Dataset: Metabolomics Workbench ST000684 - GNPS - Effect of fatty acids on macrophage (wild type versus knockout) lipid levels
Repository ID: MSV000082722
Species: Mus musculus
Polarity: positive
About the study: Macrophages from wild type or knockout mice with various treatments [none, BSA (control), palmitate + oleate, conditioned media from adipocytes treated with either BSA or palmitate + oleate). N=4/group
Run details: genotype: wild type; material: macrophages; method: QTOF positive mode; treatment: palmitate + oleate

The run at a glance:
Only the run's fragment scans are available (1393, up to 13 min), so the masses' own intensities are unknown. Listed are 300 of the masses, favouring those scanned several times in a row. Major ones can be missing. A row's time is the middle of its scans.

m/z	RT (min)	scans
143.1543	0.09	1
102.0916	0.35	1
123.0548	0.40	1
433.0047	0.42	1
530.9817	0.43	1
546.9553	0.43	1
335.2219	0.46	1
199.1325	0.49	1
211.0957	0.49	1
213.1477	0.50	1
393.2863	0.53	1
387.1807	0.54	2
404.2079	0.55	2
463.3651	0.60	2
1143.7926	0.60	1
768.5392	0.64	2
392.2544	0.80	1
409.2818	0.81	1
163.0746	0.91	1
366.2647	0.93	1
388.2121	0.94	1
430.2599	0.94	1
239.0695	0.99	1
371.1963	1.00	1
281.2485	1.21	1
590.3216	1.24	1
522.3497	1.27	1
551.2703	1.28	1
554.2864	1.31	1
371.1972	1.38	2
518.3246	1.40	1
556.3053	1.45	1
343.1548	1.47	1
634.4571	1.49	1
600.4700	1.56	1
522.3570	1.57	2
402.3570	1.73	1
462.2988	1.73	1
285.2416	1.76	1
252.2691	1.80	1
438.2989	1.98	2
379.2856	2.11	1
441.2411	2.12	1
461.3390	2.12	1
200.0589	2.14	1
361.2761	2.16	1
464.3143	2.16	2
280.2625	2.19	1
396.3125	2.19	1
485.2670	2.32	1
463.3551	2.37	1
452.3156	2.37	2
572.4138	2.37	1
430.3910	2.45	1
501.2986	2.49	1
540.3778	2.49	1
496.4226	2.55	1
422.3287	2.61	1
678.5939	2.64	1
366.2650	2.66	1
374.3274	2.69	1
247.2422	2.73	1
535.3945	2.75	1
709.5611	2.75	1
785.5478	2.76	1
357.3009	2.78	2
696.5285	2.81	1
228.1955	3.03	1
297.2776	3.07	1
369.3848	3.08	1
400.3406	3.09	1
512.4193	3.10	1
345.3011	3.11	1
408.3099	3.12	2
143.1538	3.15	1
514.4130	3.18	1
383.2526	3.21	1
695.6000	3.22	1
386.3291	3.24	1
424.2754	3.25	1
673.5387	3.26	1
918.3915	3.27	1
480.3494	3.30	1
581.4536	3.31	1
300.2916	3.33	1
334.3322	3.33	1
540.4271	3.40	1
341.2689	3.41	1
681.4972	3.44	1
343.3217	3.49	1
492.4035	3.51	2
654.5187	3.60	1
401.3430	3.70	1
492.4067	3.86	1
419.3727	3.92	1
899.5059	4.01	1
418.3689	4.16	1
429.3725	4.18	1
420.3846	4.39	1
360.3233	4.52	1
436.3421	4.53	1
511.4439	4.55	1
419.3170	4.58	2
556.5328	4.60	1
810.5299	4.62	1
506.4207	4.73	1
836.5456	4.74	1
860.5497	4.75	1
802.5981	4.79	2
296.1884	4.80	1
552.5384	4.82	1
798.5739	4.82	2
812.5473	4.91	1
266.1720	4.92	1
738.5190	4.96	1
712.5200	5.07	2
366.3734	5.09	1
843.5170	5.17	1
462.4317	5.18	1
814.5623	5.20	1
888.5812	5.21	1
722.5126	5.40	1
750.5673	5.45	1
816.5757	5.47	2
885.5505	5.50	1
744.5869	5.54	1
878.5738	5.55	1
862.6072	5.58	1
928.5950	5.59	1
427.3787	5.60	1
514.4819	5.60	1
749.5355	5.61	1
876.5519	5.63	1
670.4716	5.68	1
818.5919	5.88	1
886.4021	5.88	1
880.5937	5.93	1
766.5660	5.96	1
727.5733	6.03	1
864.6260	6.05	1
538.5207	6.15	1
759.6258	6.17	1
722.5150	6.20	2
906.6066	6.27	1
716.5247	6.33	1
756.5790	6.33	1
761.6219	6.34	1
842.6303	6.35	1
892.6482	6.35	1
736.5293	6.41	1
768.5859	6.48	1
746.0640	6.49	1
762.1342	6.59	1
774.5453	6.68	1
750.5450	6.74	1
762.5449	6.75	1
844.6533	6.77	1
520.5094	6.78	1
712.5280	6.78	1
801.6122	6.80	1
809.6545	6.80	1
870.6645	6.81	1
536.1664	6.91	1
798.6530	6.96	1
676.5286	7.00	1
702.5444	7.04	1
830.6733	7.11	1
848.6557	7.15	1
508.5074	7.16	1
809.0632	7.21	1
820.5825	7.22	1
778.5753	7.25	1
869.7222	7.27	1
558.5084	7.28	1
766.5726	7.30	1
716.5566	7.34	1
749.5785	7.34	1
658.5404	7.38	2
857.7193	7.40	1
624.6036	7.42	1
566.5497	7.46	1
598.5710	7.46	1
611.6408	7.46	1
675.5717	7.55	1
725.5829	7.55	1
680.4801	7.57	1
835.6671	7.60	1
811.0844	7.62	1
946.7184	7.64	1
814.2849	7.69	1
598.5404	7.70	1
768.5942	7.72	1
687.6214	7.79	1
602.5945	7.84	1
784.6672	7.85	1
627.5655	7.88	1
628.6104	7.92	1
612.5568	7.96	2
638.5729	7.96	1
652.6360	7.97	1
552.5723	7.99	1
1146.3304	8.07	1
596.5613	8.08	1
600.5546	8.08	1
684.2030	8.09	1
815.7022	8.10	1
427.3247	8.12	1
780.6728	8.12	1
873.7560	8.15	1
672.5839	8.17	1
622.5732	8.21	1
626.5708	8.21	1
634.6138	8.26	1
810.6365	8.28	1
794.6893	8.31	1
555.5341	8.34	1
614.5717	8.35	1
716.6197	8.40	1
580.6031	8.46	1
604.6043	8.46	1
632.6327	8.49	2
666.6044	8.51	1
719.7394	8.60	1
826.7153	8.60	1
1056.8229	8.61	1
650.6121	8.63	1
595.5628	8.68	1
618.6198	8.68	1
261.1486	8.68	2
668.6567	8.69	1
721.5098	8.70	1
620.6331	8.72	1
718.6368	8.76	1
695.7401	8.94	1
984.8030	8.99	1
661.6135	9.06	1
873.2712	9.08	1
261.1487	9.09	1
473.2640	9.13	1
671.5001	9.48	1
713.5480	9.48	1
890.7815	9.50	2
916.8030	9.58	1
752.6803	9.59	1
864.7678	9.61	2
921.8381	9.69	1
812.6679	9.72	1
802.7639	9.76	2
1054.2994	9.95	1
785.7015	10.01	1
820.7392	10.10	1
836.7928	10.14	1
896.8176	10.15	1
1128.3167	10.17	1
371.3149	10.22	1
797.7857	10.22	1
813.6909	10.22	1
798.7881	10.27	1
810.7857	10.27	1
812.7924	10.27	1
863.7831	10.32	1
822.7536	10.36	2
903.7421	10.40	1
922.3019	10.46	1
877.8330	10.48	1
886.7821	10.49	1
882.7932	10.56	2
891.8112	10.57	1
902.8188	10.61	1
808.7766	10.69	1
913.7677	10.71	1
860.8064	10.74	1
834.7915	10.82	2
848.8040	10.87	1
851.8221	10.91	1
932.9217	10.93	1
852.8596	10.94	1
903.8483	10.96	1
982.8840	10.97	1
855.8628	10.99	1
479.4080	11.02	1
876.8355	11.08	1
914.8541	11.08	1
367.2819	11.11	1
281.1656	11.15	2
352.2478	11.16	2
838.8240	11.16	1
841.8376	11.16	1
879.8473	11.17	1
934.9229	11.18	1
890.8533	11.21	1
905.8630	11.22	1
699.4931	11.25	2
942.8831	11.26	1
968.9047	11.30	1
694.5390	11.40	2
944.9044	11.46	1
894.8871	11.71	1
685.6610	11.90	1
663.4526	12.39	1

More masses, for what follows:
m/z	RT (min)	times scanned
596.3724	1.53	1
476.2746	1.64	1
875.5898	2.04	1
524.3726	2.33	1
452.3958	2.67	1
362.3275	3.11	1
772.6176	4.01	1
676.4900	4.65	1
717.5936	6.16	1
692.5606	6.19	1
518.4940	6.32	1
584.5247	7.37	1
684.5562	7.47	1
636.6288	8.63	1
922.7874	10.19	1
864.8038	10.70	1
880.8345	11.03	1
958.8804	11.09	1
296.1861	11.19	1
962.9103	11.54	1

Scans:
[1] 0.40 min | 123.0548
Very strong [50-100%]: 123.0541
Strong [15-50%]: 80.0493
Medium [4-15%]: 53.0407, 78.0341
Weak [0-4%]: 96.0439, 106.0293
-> [M+H]+, C6H6N2O, NC(=O)c1cccnc1, Nicotinamide [level 2].
Peak formulas, by exact mass: 78.0341 = C5H4N+ (CH3NO lost); 80.0493 = C5H6N+ (HNCO lost); 96.0439 = C5H6NO+ (HCN lost); 106.0293 = C6H4NO+ (NH3 lost); 123.0541 = C6H7N2O+ precursor

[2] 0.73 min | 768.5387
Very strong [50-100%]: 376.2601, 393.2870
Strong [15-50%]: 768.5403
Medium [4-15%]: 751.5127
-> Tentatively CC(C)(C)C(=O)Nc1cc(NC(=O)C(C)(C)C)cc(NC(=O)C(C)(C)C)c1 (C21H33N3O3, [2M+NH4]+). Another ion of the same compound would help confirm this.
Peak formulas, by exact mass: 376.2601 = C21H34N3O3+; 393.2870 = C21H37N4O3+; 751.5127 = C42H67N6O6+ (NH3 lost); 768.5403 = C42H70N7O6+ precursor

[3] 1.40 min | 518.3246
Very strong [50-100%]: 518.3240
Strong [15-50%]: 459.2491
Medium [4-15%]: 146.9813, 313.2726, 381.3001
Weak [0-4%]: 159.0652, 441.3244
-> Likely the lipid LPC 16:0 (C24H50NO7P, [M+Na]+).
Peak formulas, by exact mass: 146.9813 = C2H5NaO4P+; 159.0652 = C7H11O4+; 313.2726 = C19H37O3+; 459.2491 = C21H41NaO7P+ (C3H9N lost); 518.3240 = C24H50NNaO7P+ precursor

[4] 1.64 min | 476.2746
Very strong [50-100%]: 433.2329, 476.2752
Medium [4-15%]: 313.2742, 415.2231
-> C21H44NO7P, seen as [M+Na]+: LPE 16:0.
Peak formulas, by exact mass: 313.2742 = C19H37O3+ (C2H7NNaO4P lost); 415.2231 = C19H37NaO6P+ (C2H7NO lost); 433.2329 = C19H39NaO7P+ (C2H5N lost); 476.2752 = C21H44NNaO7P+ precursor

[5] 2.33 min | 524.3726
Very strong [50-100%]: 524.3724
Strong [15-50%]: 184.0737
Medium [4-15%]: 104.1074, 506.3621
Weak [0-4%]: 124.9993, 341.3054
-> [M+H]+ of LPC 18:0, C26H54NO7P (rule-based lipid annotation).
Peak formulas, by exact mass: 104.1074 = C5H14NO+; 124.9993 = C2H6O4P+; 184.0737 = C5H15NO4P+; 341.3054 = C21H41O3+ (C5H14NO4P lost); 506.3621 = C26H53NO6P+ (H2O lost); 524.3724 = C26H55NO7P+ precursor

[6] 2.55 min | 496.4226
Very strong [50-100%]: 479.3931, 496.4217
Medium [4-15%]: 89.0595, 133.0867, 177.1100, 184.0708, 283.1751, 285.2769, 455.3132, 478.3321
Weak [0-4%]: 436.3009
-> [M+NH4]+ of C26H54O7; a weak lead is 3,6,9,12,15,18-Hexaoxadotriacontan-1-ol, CCCCCCCCCCCCCCOCCOCCOCCOCCOCCOCCO or something close to it. A better scan would help confirm this.
Peak formulas, by exact mass: 283.1751 = C12H27O7+; 479.3931 = C26H55O7+ (NH3 lost); 496.4217 = C26H58NO7+ precursor

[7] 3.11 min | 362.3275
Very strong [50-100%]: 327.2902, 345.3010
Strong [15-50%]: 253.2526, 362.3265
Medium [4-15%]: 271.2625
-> Likely the lipid MG 17:0 (C20H40O4, [M+NH4]+).
Peak formulas, by exact mass: 253.2526 = C17H33O+; 271.2625 = C17H35O2+ (C3H9NO2 lost); 327.2902 = C20H39O3+ (H2O + NH3 lost); 345.3010 = C20H41O4+ (NH3 lost); 362.3265 = C20H44NO4+ precursor

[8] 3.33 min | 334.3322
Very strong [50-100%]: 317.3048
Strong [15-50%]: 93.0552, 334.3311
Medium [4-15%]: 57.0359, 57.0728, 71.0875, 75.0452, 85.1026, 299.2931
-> A weak lead: MG O-16:0, C19H40O3, [M+NH4]+.
Peak formulas, by exact mass: 93.0552 = C3H9O3+; 299.2931 = C19H39O2+ (H2O + NH3 lost); 317.3048 = C19H41O3+ (NH3 lost); 334.3311 = C19H44NO3+ precursor

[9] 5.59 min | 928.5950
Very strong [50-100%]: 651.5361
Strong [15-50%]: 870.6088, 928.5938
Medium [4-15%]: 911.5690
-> Lipid: PI 40:6 (C49H83O13P, [M+NH4]+). Only the total of carbons and double bonds is known.
Peak formulas, by exact mass: 911.5690 = C49H84O13P+ (NH3 lost); 928.5938 = C49H87NO13P+ precursor

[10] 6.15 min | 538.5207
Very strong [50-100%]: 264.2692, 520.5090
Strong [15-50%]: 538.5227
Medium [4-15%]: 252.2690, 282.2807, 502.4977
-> ceramide; Cer 18:1;O2/16:0; C34H67NO3; [M+H]+. Double-bond positions are not determined.
Peak formulas, by exact mass: 252.2690 = C17H34N+; 264.2692 = C18H34N+; 282.2807 = C18H36NO+; 502.4977 = C34H64NO+ (2 H2O lost); 520.5090 = C34H66NO2+ (H2O lost); 538.5227 = C34H68NO3+ precursor

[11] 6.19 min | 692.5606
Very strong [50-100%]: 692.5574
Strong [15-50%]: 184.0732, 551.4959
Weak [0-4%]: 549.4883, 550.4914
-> Level 3: PC O-30:0 | C38H78NO7P | [M+H]+. Sum composition; the individual chains are not resolved.
Peak formulas, by exact mass: 184.0732 = C5H15NO4P+; 549.4883 = C35H65O4+; 692.5574 = C38H79NO7P+ precursor

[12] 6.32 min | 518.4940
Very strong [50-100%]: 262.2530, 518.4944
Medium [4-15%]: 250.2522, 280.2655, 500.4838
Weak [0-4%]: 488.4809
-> A weak lead: Cer 34:2;O2, C34H65NO3, [M+H-H2O]+.
Peak formulas, by exact mass: 250.2522 = C17H32N+; 262.2530 = C18H32N+; 488.4809 = C33H62NO+ (CH2O lost); 500.4838 = C34H62NO+ (H2O lost); 518.4944 = C34H64NO2+ precursor

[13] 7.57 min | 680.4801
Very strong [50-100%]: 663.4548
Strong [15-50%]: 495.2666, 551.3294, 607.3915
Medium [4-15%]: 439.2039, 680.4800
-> Tentatively Tris(2,4-di-tert-butylphenyl)phosphate, CC(C)(C)c1ccc(OP(=O)(Oc2ccc(C(C)(C)C)cc2C(C)(C)C)Oc2ccc(C(C)(C)C)cc2C(C)(C)C)c(C(C)(C)C)c1 (C42H63O4P, [M+NH4]+).
Peak formulas, by exact mass: 439.2039 = C26H32O4P+; 495.2666 = C30H40O4P+ (C12H27N lost); 551.3294 = C34H48O4P+ (C8H19N lost); 607.3915 = C38H56O4P+ (C4H11N lost); 663.4548 = C42H64O4P+ (NH3 lost); 680.4800 = C42H67NO4P+ precursor
Possible structures for C42H63O4P [M+NH4]+ (probability): Tris(2,4-di-tert-butylphenyl)phosphate, CC(C)(C)c1ccc(OP(=O)(Oc2ccc(C(C)(C)C)cc2C(C)(C)C)Oc2ccc(C(C)(C)C)cc2C(C)(C)C)c(C(C)(C)C)c1: 50%; tris(3,5-ditert-butylphenyl) phosphate, CC(C)(C)c1cc(OP(=O)(Oc2cc(C(C)(C)C)cc(C(C)(C)C)c2)Oc2cc(C(C)(C)C)cc(C(C)(C)C)c2)cc(C(C)(C)C)c1: 4%; other: 46%

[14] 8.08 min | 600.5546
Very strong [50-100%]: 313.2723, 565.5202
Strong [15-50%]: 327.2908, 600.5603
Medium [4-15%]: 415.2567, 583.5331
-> The fragments point to diacylglycerol: DG 16:0_17:0, C36H70O5, [M+NH4]+. Branching and the place of the chain on the backbone are not determined.
Peak formulas, by exact mass: 313.2723 = C19H37O3+; 327.2908 = C20H39O3+; 565.5202 = C36H69O4+ (H2O + NH3 lost); 583.5331 = C36H71O5+ (NH3 lost); 600.5603 = C36H74NO5+ precursor

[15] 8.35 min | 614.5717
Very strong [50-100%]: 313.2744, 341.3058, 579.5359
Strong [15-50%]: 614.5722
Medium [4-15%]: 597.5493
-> The fragments point to diacylglycerol: DG 16:0_18:0, C37H72O5, [M+NH4]+. The spectrum gives chain length, not branching or attachment site.
Peak formulas, by exact mass: 313.2744 = C19H37O3+; 341.3058 = C21H41O3+; 579.5359 = C37H71O4+ (H2O + NH3 lost); 597.5493 = C37H73O5+ (NH3 lost); 614.5722 = C37H76NO5+ precursor

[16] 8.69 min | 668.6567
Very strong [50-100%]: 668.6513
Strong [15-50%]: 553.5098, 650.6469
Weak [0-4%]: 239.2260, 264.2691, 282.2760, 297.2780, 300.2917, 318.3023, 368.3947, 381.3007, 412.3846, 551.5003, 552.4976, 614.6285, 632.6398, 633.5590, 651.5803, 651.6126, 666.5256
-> A weak lead: Cer 42:0;O3, C42H85NO4, [M+H]+.

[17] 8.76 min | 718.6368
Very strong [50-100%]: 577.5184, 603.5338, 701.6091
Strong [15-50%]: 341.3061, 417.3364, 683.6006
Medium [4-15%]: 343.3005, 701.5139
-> DG 18:0_24:4, C45H80O5, [M+NH4]+; diacylglycerol by its class-specific fragments. Double-bond positions are not determined.
Peak formulas, by exact mass: 341.3061 = C21H41O3+; 343.3005 = C24H39O+; 417.3364 = C27H45O3+; 577.5184 = C37H69O4+ (C8H15NO lost); 603.5338 = C39H71O4+ (C6H13NO lost); 683.6006 = C45H79O4+ (H2O + NH3 lost); 701.6091 = C45H81O5+ (NH3 lost)

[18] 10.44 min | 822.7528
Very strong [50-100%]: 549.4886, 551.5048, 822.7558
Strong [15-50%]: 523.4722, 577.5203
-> Level 3: TG 48:1 | C51H96O6 | [M+NH4]+.
Peak formulas, by exact mass: 523.4722 = C33H63O4+; 549.4886 = C35H65O4+; 551.5048 = C35H67O4+; 577.5203 = C37H69O4+; 822.7558 = C51H100NO6+ precursor

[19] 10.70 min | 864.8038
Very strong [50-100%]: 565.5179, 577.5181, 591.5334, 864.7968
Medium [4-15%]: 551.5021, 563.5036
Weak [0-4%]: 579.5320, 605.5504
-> Lipid: TG 51:1 (C54H102O6, [M+NH4]+).
Peak formulas, by exact mass: 551.5021 = C35H67O4+; 563.5036 = C36H67O4+; 565.5179 = C36H69O4+; 577.5181 = C37H69O4+; 579.5320 = C37H71O4+; 591.5334 = C38H71O4+; 605.5504 = C39H73O4+; 864.7968 = C54H106NO6+ precursor

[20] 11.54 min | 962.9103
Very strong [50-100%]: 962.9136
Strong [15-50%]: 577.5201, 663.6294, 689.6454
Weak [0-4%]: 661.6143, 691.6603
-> [M+NH4]+ of TG 58:1, C61H116O6 (rule-based lipid annotation). Sum composition; the individual chains are not resolved.
Peak formulas, by exact mass: 577.5201 = C37H69O4+; 661.6143 = C43H81O4+; 663.6294 = C43H83O4+; 689.6454 = C45H85O4+; 691.6603 = C45H87O4+; 962.9136 = C61H120NO6+ precursor

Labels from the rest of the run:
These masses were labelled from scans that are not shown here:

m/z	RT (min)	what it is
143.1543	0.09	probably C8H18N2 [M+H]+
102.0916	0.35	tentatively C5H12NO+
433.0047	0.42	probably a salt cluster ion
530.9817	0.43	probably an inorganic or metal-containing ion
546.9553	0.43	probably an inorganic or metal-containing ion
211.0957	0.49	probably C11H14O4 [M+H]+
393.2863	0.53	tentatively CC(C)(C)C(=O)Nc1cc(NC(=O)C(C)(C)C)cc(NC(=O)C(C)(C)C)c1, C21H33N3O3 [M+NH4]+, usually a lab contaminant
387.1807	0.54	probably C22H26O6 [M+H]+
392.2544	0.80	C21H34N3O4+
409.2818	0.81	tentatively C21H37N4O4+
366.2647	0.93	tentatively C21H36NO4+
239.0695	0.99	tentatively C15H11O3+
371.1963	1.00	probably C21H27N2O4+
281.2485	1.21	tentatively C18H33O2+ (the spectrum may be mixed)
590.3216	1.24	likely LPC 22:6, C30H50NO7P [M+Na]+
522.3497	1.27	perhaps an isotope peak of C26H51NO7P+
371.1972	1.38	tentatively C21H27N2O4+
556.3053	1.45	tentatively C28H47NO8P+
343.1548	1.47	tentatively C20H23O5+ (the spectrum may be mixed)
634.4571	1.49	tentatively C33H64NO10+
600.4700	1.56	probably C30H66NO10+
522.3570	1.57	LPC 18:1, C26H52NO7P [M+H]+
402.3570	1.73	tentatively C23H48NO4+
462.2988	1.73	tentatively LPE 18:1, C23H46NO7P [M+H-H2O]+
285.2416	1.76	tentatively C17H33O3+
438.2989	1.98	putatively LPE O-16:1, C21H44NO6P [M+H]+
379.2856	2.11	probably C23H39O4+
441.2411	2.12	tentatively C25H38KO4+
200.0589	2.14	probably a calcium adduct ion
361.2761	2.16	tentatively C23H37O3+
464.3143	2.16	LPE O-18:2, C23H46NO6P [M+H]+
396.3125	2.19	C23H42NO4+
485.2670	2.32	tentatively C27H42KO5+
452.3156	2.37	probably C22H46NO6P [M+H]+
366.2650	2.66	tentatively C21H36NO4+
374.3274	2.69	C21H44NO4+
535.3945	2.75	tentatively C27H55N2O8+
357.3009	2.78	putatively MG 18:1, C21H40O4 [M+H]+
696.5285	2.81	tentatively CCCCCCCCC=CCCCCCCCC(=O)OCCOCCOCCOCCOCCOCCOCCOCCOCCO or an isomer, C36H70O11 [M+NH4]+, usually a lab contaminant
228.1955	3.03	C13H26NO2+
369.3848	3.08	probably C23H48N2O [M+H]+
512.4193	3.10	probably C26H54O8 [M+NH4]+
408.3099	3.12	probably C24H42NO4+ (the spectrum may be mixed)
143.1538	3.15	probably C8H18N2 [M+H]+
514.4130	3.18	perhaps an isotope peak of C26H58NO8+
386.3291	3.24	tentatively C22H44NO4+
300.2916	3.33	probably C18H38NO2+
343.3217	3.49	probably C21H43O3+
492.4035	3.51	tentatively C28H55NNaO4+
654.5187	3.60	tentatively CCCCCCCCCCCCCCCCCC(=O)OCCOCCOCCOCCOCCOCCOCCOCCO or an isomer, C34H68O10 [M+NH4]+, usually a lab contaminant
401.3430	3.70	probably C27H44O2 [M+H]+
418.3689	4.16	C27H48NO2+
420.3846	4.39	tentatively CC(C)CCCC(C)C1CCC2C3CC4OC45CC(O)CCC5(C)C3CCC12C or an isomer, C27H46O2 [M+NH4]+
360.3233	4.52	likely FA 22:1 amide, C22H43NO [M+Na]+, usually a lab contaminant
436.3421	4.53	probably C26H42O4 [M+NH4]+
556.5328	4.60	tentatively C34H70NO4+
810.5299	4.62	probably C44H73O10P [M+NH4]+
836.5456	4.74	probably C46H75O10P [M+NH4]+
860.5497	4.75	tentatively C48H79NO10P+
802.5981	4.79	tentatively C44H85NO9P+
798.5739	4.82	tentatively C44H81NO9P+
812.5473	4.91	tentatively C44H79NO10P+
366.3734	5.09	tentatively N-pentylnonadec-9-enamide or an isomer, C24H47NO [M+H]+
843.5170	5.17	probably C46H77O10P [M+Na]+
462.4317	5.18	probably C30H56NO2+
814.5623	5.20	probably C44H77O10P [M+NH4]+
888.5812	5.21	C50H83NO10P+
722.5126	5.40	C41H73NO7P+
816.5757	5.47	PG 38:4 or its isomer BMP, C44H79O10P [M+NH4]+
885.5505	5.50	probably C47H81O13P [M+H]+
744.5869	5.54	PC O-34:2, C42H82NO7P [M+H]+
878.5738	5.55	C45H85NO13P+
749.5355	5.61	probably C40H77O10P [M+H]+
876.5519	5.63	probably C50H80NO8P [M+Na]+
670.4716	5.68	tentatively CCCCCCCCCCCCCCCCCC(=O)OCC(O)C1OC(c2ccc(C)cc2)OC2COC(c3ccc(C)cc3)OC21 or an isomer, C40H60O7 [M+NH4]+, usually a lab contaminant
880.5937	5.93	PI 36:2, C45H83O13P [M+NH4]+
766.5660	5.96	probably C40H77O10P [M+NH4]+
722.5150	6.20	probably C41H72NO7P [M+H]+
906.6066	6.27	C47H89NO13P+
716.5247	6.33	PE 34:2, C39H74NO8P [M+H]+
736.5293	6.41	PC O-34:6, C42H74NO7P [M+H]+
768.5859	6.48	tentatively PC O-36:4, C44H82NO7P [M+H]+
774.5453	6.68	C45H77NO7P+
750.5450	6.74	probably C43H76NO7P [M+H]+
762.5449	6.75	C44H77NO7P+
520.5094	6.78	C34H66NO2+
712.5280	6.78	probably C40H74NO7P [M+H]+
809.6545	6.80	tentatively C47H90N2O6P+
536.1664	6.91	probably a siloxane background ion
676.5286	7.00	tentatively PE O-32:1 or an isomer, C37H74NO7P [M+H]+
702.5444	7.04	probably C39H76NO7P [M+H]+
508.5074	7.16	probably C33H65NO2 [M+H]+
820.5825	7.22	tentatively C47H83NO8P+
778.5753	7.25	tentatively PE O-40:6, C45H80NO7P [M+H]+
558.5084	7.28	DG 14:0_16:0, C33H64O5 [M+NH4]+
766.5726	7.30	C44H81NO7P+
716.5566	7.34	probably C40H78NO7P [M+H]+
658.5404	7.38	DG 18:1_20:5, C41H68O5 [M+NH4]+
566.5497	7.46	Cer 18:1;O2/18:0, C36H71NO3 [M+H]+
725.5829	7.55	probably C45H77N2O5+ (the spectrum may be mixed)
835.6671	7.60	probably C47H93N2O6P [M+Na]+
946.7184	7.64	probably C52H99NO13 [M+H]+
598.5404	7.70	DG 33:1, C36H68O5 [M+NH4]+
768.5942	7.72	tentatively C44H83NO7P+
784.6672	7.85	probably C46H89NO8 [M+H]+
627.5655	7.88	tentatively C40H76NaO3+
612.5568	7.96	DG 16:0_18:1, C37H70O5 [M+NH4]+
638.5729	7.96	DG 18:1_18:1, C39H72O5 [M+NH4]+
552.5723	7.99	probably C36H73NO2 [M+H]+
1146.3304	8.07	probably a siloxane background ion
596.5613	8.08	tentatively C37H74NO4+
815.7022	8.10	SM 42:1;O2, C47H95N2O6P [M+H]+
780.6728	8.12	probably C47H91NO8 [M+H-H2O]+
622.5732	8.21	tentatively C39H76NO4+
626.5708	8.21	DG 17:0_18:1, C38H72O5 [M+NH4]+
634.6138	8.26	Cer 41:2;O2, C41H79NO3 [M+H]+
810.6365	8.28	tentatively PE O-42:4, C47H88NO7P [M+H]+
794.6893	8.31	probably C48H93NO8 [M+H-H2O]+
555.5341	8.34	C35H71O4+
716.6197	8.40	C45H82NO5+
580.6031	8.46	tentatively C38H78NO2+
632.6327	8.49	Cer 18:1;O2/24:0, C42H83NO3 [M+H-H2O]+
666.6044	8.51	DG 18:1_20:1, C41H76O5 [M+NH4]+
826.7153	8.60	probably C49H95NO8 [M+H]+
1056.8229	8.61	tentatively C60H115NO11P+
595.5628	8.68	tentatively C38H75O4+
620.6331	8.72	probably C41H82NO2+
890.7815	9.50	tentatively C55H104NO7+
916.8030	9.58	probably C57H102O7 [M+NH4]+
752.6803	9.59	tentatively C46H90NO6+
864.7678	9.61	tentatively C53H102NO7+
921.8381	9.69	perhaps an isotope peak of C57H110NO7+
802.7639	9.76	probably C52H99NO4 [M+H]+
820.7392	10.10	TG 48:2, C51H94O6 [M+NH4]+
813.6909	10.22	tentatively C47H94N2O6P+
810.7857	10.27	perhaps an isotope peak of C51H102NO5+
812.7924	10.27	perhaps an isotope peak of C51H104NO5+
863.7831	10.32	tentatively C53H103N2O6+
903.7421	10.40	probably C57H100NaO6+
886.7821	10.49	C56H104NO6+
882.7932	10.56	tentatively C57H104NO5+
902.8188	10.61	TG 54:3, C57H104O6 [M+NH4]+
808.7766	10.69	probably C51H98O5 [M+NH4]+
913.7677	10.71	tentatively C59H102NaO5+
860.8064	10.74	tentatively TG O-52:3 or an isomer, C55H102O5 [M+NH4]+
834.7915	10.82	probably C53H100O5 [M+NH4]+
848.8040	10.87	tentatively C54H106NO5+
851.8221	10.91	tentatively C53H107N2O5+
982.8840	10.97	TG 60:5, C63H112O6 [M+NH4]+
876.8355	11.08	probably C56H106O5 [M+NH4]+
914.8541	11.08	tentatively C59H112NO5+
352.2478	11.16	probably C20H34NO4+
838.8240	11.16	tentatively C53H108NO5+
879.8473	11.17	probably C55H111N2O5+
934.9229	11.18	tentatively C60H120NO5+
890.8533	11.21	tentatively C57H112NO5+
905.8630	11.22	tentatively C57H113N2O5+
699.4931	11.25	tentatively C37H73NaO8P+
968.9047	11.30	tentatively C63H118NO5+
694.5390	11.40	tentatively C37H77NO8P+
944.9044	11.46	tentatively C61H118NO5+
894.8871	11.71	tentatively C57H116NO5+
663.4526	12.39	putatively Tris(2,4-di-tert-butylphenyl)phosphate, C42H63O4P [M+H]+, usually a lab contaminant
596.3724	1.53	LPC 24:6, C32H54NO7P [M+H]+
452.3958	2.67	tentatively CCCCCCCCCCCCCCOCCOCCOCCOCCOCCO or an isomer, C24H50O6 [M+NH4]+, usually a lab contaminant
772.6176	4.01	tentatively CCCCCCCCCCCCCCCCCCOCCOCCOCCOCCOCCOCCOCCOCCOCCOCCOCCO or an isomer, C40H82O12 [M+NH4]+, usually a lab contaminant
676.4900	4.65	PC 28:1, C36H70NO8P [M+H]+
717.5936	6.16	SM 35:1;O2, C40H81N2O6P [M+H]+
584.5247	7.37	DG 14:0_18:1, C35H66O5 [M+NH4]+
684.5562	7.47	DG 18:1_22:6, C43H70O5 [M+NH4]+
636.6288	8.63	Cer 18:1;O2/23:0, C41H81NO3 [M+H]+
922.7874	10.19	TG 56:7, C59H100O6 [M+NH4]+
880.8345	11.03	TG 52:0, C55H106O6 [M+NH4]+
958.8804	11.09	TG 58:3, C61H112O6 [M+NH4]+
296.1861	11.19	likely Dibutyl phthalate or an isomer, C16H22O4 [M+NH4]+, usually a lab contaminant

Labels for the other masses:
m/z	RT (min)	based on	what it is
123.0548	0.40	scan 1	putatively Nicotinamide, C6H6N2O [M+H]+
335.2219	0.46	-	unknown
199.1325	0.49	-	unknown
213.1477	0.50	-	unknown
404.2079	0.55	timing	probably [M+NH4]+ of the molecule that gives 387.1807 (C22H26O6)
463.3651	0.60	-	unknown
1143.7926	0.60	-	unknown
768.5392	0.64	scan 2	tentatively CC(C)(C)C(=O)Nc1cc(NC(=O)C(C)(C)C)cc(NC(=O)C(C)(C)C)c1, C21H33N3O3 [2M+NH4]+, usually a lab contaminant
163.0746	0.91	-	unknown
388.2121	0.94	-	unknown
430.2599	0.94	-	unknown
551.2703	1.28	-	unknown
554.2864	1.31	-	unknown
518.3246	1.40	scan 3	likely LPC 16:0, C24H50NO7P [M+Na]+
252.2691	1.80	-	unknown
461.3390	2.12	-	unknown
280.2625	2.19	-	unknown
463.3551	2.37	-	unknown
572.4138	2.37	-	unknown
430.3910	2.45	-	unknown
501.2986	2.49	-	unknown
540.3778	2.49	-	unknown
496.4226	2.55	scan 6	tentatively 3,6,9,12,15,18-Hexaoxadotriacontan-1-ol or an isomer, C26H54O7 [M+NH4]+, usually a lab contaminant
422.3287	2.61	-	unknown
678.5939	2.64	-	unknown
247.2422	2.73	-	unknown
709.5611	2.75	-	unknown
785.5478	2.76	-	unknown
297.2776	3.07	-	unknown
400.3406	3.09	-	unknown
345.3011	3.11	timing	probably [M+H]+ of the molecule that gives 362.3275 (likely MG 17:0)
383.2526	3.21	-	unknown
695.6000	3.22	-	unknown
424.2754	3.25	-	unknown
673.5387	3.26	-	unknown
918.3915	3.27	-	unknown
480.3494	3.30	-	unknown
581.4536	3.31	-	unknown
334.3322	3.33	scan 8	tentatively MG O-16:0, C19H40O3 [M+NH4]+
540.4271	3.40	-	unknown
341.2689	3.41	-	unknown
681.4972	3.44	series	likely an ethoxylated polymer, in a series with steps of C2H4O
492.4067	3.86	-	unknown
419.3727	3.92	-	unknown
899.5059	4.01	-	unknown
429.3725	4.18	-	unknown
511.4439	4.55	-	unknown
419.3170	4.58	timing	probably [M+H]+ of the molecule that gives 436.3421 (C26H42O4)
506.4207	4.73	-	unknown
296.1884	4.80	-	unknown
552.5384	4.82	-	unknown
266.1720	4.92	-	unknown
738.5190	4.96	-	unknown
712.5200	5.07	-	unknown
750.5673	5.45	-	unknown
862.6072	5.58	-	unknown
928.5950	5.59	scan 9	PI 40:6, C49H83O13P [M+NH4]+
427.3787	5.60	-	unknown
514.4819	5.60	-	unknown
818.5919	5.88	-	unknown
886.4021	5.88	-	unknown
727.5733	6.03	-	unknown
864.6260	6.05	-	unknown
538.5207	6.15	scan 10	Cer 18:1;O2/16:0, C34H67NO3 [M+H]+
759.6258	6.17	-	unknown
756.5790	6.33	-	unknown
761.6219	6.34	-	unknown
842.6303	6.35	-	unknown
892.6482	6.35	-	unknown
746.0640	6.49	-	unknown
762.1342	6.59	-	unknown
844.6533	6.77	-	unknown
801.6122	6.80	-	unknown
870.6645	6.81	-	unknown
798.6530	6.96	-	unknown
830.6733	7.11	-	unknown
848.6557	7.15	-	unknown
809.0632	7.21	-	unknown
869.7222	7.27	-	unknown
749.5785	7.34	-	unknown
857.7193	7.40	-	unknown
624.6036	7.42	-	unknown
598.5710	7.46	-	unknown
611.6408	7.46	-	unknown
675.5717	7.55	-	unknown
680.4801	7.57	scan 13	tentatively Tris(2,4-di-tert-butylphenyl)phosphate, C42H63O4P [M+NH4]+, usually a lab contaminant
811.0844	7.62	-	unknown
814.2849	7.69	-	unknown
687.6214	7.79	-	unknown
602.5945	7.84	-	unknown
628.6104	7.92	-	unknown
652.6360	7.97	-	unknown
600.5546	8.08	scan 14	DG 16:0_17:0, C36H70O5 [M+NH4]+
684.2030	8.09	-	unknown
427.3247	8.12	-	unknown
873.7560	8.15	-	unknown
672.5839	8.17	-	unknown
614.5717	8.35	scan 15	DG 16:0_18:0, C37H72O5 [M+NH4]+
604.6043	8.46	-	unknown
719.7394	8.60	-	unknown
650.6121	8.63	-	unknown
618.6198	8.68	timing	probably [M+H-H2O]+ of the molecule that gives 636.6288 (Cer 18:1;O2/23:0)
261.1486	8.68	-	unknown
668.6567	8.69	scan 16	tentatively Cer 42:0;O3, C42H85NO4 [M+H]+
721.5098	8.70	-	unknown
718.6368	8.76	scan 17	DG 18:0_24:4, C45H80O5 [M+NH4]+
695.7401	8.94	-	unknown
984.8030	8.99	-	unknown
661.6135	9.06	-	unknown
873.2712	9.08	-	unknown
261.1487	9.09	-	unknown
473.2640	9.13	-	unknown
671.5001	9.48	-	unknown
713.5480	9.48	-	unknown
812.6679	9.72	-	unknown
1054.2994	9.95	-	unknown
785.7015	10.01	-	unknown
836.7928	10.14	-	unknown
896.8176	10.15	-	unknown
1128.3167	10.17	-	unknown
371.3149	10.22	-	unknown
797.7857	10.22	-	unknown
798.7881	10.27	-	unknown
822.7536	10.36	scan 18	TG 48:1, C51H96O6 [M+NH4]+
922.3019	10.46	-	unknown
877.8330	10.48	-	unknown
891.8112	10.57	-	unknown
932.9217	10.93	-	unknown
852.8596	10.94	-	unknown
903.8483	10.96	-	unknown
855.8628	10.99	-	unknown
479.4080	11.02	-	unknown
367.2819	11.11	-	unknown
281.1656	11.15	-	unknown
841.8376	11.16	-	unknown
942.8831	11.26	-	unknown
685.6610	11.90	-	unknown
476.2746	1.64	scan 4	putatively LPE 16:0, C21H44NO7P [M+Na]+
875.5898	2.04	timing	probably [2M+H]+ of the molecule that gives 438.2989 (putatively LPE O-16:1)
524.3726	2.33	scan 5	LPC 18:0, C26H54NO7P [M+H]+
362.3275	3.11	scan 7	likely MG 17:0, C20H40O4 [M+NH4]+
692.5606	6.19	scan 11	PC O-30:0, C38H78NO7P [M+H]+
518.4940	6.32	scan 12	tentatively Cer 34:2;O2, C34H65NO3 [M+H-H2O]+
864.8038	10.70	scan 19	TG 51:1, C54H102O6 [M+NH4]+
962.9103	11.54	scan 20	TG 58:1, C61H116O6 [M+NH4]+

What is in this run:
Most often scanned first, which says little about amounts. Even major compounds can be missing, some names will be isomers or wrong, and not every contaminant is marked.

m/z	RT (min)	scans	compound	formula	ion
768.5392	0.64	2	tentatively CC(C)(C)C(=O)Nc1cc(NC(=O)C(C)(C)C)cc(NC(=O)C(C)(C)C)c1, usually a lab contaminant	C21H33N3O3	[2M+NH4]+
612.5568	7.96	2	DG 16:0_18:1	C37H70O5	[M+NH4]+
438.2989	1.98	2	putatively LPE O-16:1	C21H44NO6P	[M+H]+
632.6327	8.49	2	Cer 18:1;O2/24:0	C42H83NO3	[M+H-H2O]+
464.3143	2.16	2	LPE O-18:2	C23H46NO6P	[M+H]+
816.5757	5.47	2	PG 38:4 or its isomer BMP	C44H79O10P	[M+NH4]+
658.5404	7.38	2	DG 18:1_20:5	C41H68O5	[M+NH4]+
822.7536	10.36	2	TG 48:1	C51H96O6	[M+NH4]+
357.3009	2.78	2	putatively MG 18:1	C21H40O4	[M+H]+
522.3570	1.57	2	LPC 18:1	C26H52NO7P	[M+H]+
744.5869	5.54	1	PC O-34:2	C42H82NO7P	[M+H]+
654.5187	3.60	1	tentatively CCCCCCCCCCCCCCCCCC(=O)OCCOCCOCCOCCOCCOCCOCCOCCO or an isomer, usually a lab contaminant	C34H68O10	[M+NH4]+
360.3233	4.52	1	likely FA 22:1 amide, usually a lab contaminant	C22H43NO	[M+Na]+
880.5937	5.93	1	PI 36:2	C45H83O13P	[M+NH4]+
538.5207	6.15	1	Cer 18:1;O2/16:0	C34H67NO3	[M+H]+
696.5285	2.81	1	tentatively CCCCCCCCC=CCCCCCCCC(=O)OCCOCCOCCOCCOCCOCCOCCOCCOCCO or an isomer, usually a lab contaminant	C36H70O11	[M+NH4]+
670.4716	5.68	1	tentatively CCCCCCCCCCCCCCCCCC(=O)OCC(O)C1OC(c2ccc(C)cc2)OC2COC(c3ccc(C)cc3)OC21 or an isomer, usually a lab contaminant	C40H60O7	[M+NH4]+
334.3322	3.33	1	tentatively MG O-16:0	C19H40O3	[M+NH4]+
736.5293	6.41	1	PC O-34:6	C42H74NO7P	[M+H]+
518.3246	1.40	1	likely LPC 16:0	C24H50NO7P	[M+Na]+
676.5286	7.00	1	tentatively PE O-32:1 or an isomer	C37H74NO7P	[M+H]+
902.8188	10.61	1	TG 54:3	C57H104O6	[M+NH4]+
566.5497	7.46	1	Cer 18:1;O2/18:0	C36H71NO3	[M+H]+
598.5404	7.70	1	DG 33:1	C36H68O5	[M+NH4]+
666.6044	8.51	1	DG 18:1_20:1	C41H76O5	[M+NH4]+
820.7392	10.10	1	TG 48:2	C51H94O6	[M+NH4]+
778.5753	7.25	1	tentatively PE O-40:6	C45H80NO7P	[M+H]+
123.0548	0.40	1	putatively Nicotinamide	C6H6N2O	[M+H]+
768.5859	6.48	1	tentatively PC O-36:4	C44H82NO7P	[M+H]+
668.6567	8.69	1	tentatively Cer 42:0;O3	C42H85NO4	[M+H]+
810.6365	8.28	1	tentatively PE O-42:4	C47H88NO7P	[M+H]+
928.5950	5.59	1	PI 40:6	C49H83O13P	[M+NH4]+
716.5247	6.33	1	PE 34:2	C39H74NO8P	[M+H]+
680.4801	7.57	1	tentatively Tris(2,4-di-tert-butylphenyl)phosphate, usually a lab contaminant	C42H63O4P	[M+NH4]+
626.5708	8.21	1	DG 17:0_18:1	C38H72O5	[M+NH4]+
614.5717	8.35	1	DG 16:0_18:0	C37H72O5	[M+NH4]+
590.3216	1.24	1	likely LPC 22:6	C30H50NO7P	[M+Na]+
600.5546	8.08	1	DG 16:0_17:0	C36H70O5	[M+NH4]+
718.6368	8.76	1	DG 18:0_24:4	C45H80O5	[M+NH4]+
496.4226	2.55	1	tentatively 3,6,9,12,15,18-Hexaoxadotriacontan-1-ol or an isomer, usually a lab contaminant	C26H54O7	[M+NH4]+
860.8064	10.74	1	tentatively TG O-52:3 or an isomer	C55H102O5	[M+NH4]+
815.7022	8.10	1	SM 42:1;O2	C47H95N2O6P	[M+H]+
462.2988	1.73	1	tentatively LPE 18:1	C23H46NO7P	[M+H-H2O]+
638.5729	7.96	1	DG 18:1_18:1	C39H72O5	[M+NH4]+
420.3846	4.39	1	tentatively CC(C)CCCC(C)C1CCC2C3CC4OC45CC(O)CCC5(C)C3CCC12C or an isomer	C27H46O2	[M+NH4]+
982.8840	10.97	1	TG 60:5	C63H112O6	[M+NH4]+
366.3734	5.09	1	tentatively N-pentylnonadec-9-enamide or an isomer	C24H47NO	[M+H]+
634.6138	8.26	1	Cer 41:2;O2	C41H79NO3	[M+H]+
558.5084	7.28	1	DG 14:0_16:0	C33H64O5	[M+NH4]+
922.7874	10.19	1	TG 56:7	C59H100O6	[M+NH4]+
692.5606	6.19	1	PC O-30:0	C38H78NO7P	[M+H]+
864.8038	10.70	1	TG 51:1	C54H102O6	[M+NH4]+
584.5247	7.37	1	DG 14:0_18:1	C35H66O5	[M+NH4]+
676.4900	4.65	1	PC 28:1	C36H70NO8P	[M+H]+
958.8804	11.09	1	TG 58:3	C61H112O6	[M+NH4]+
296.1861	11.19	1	likely Dibutyl phthalate or an isomer, usually a lab contaminant	C16H22O4	[M+NH4]+
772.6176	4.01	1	tentatively CCCCCCCCCCCCCCCCCCOCCOCCOCCOCCOCCOCCOCCOCCOCCOCCOCCO or an isomer, usually a lab contaminant	C40H82O12	[M+NH4]+
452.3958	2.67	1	tentatively CCCCCCCCCCCCCCOCCOCCOCCOCCOCCO or an isomer, usually a lab contaminant	C24H50O6	[M+NH4]+
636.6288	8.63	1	Cer 18:1;O2/23:0	C41H81NO3	[M+H]+
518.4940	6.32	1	tentatively Cer 34:2;O2	C34H65NO3	[M+H-H2O]+
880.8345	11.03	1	TG 52:0	C55H106O6	[M+NH4]+
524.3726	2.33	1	LPC 18:0	C26H54NO7P	[M+H]+
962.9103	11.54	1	TG 58:1	C61H116O6	[M+NH4]+
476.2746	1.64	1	putatively LPE 16:0	C21H44NO7P	[M+Na]+
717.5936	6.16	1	SM 35:1;O2	C40H81N2O6P	[M+H]+
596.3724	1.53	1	LPC 24:6	C32H54NO7P	[M+H]+
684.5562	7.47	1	DG 18:1_22:6	C43H70O5	[M+NH4]+
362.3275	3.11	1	likely MG 17:0	C20H40O4	[M+NH4]+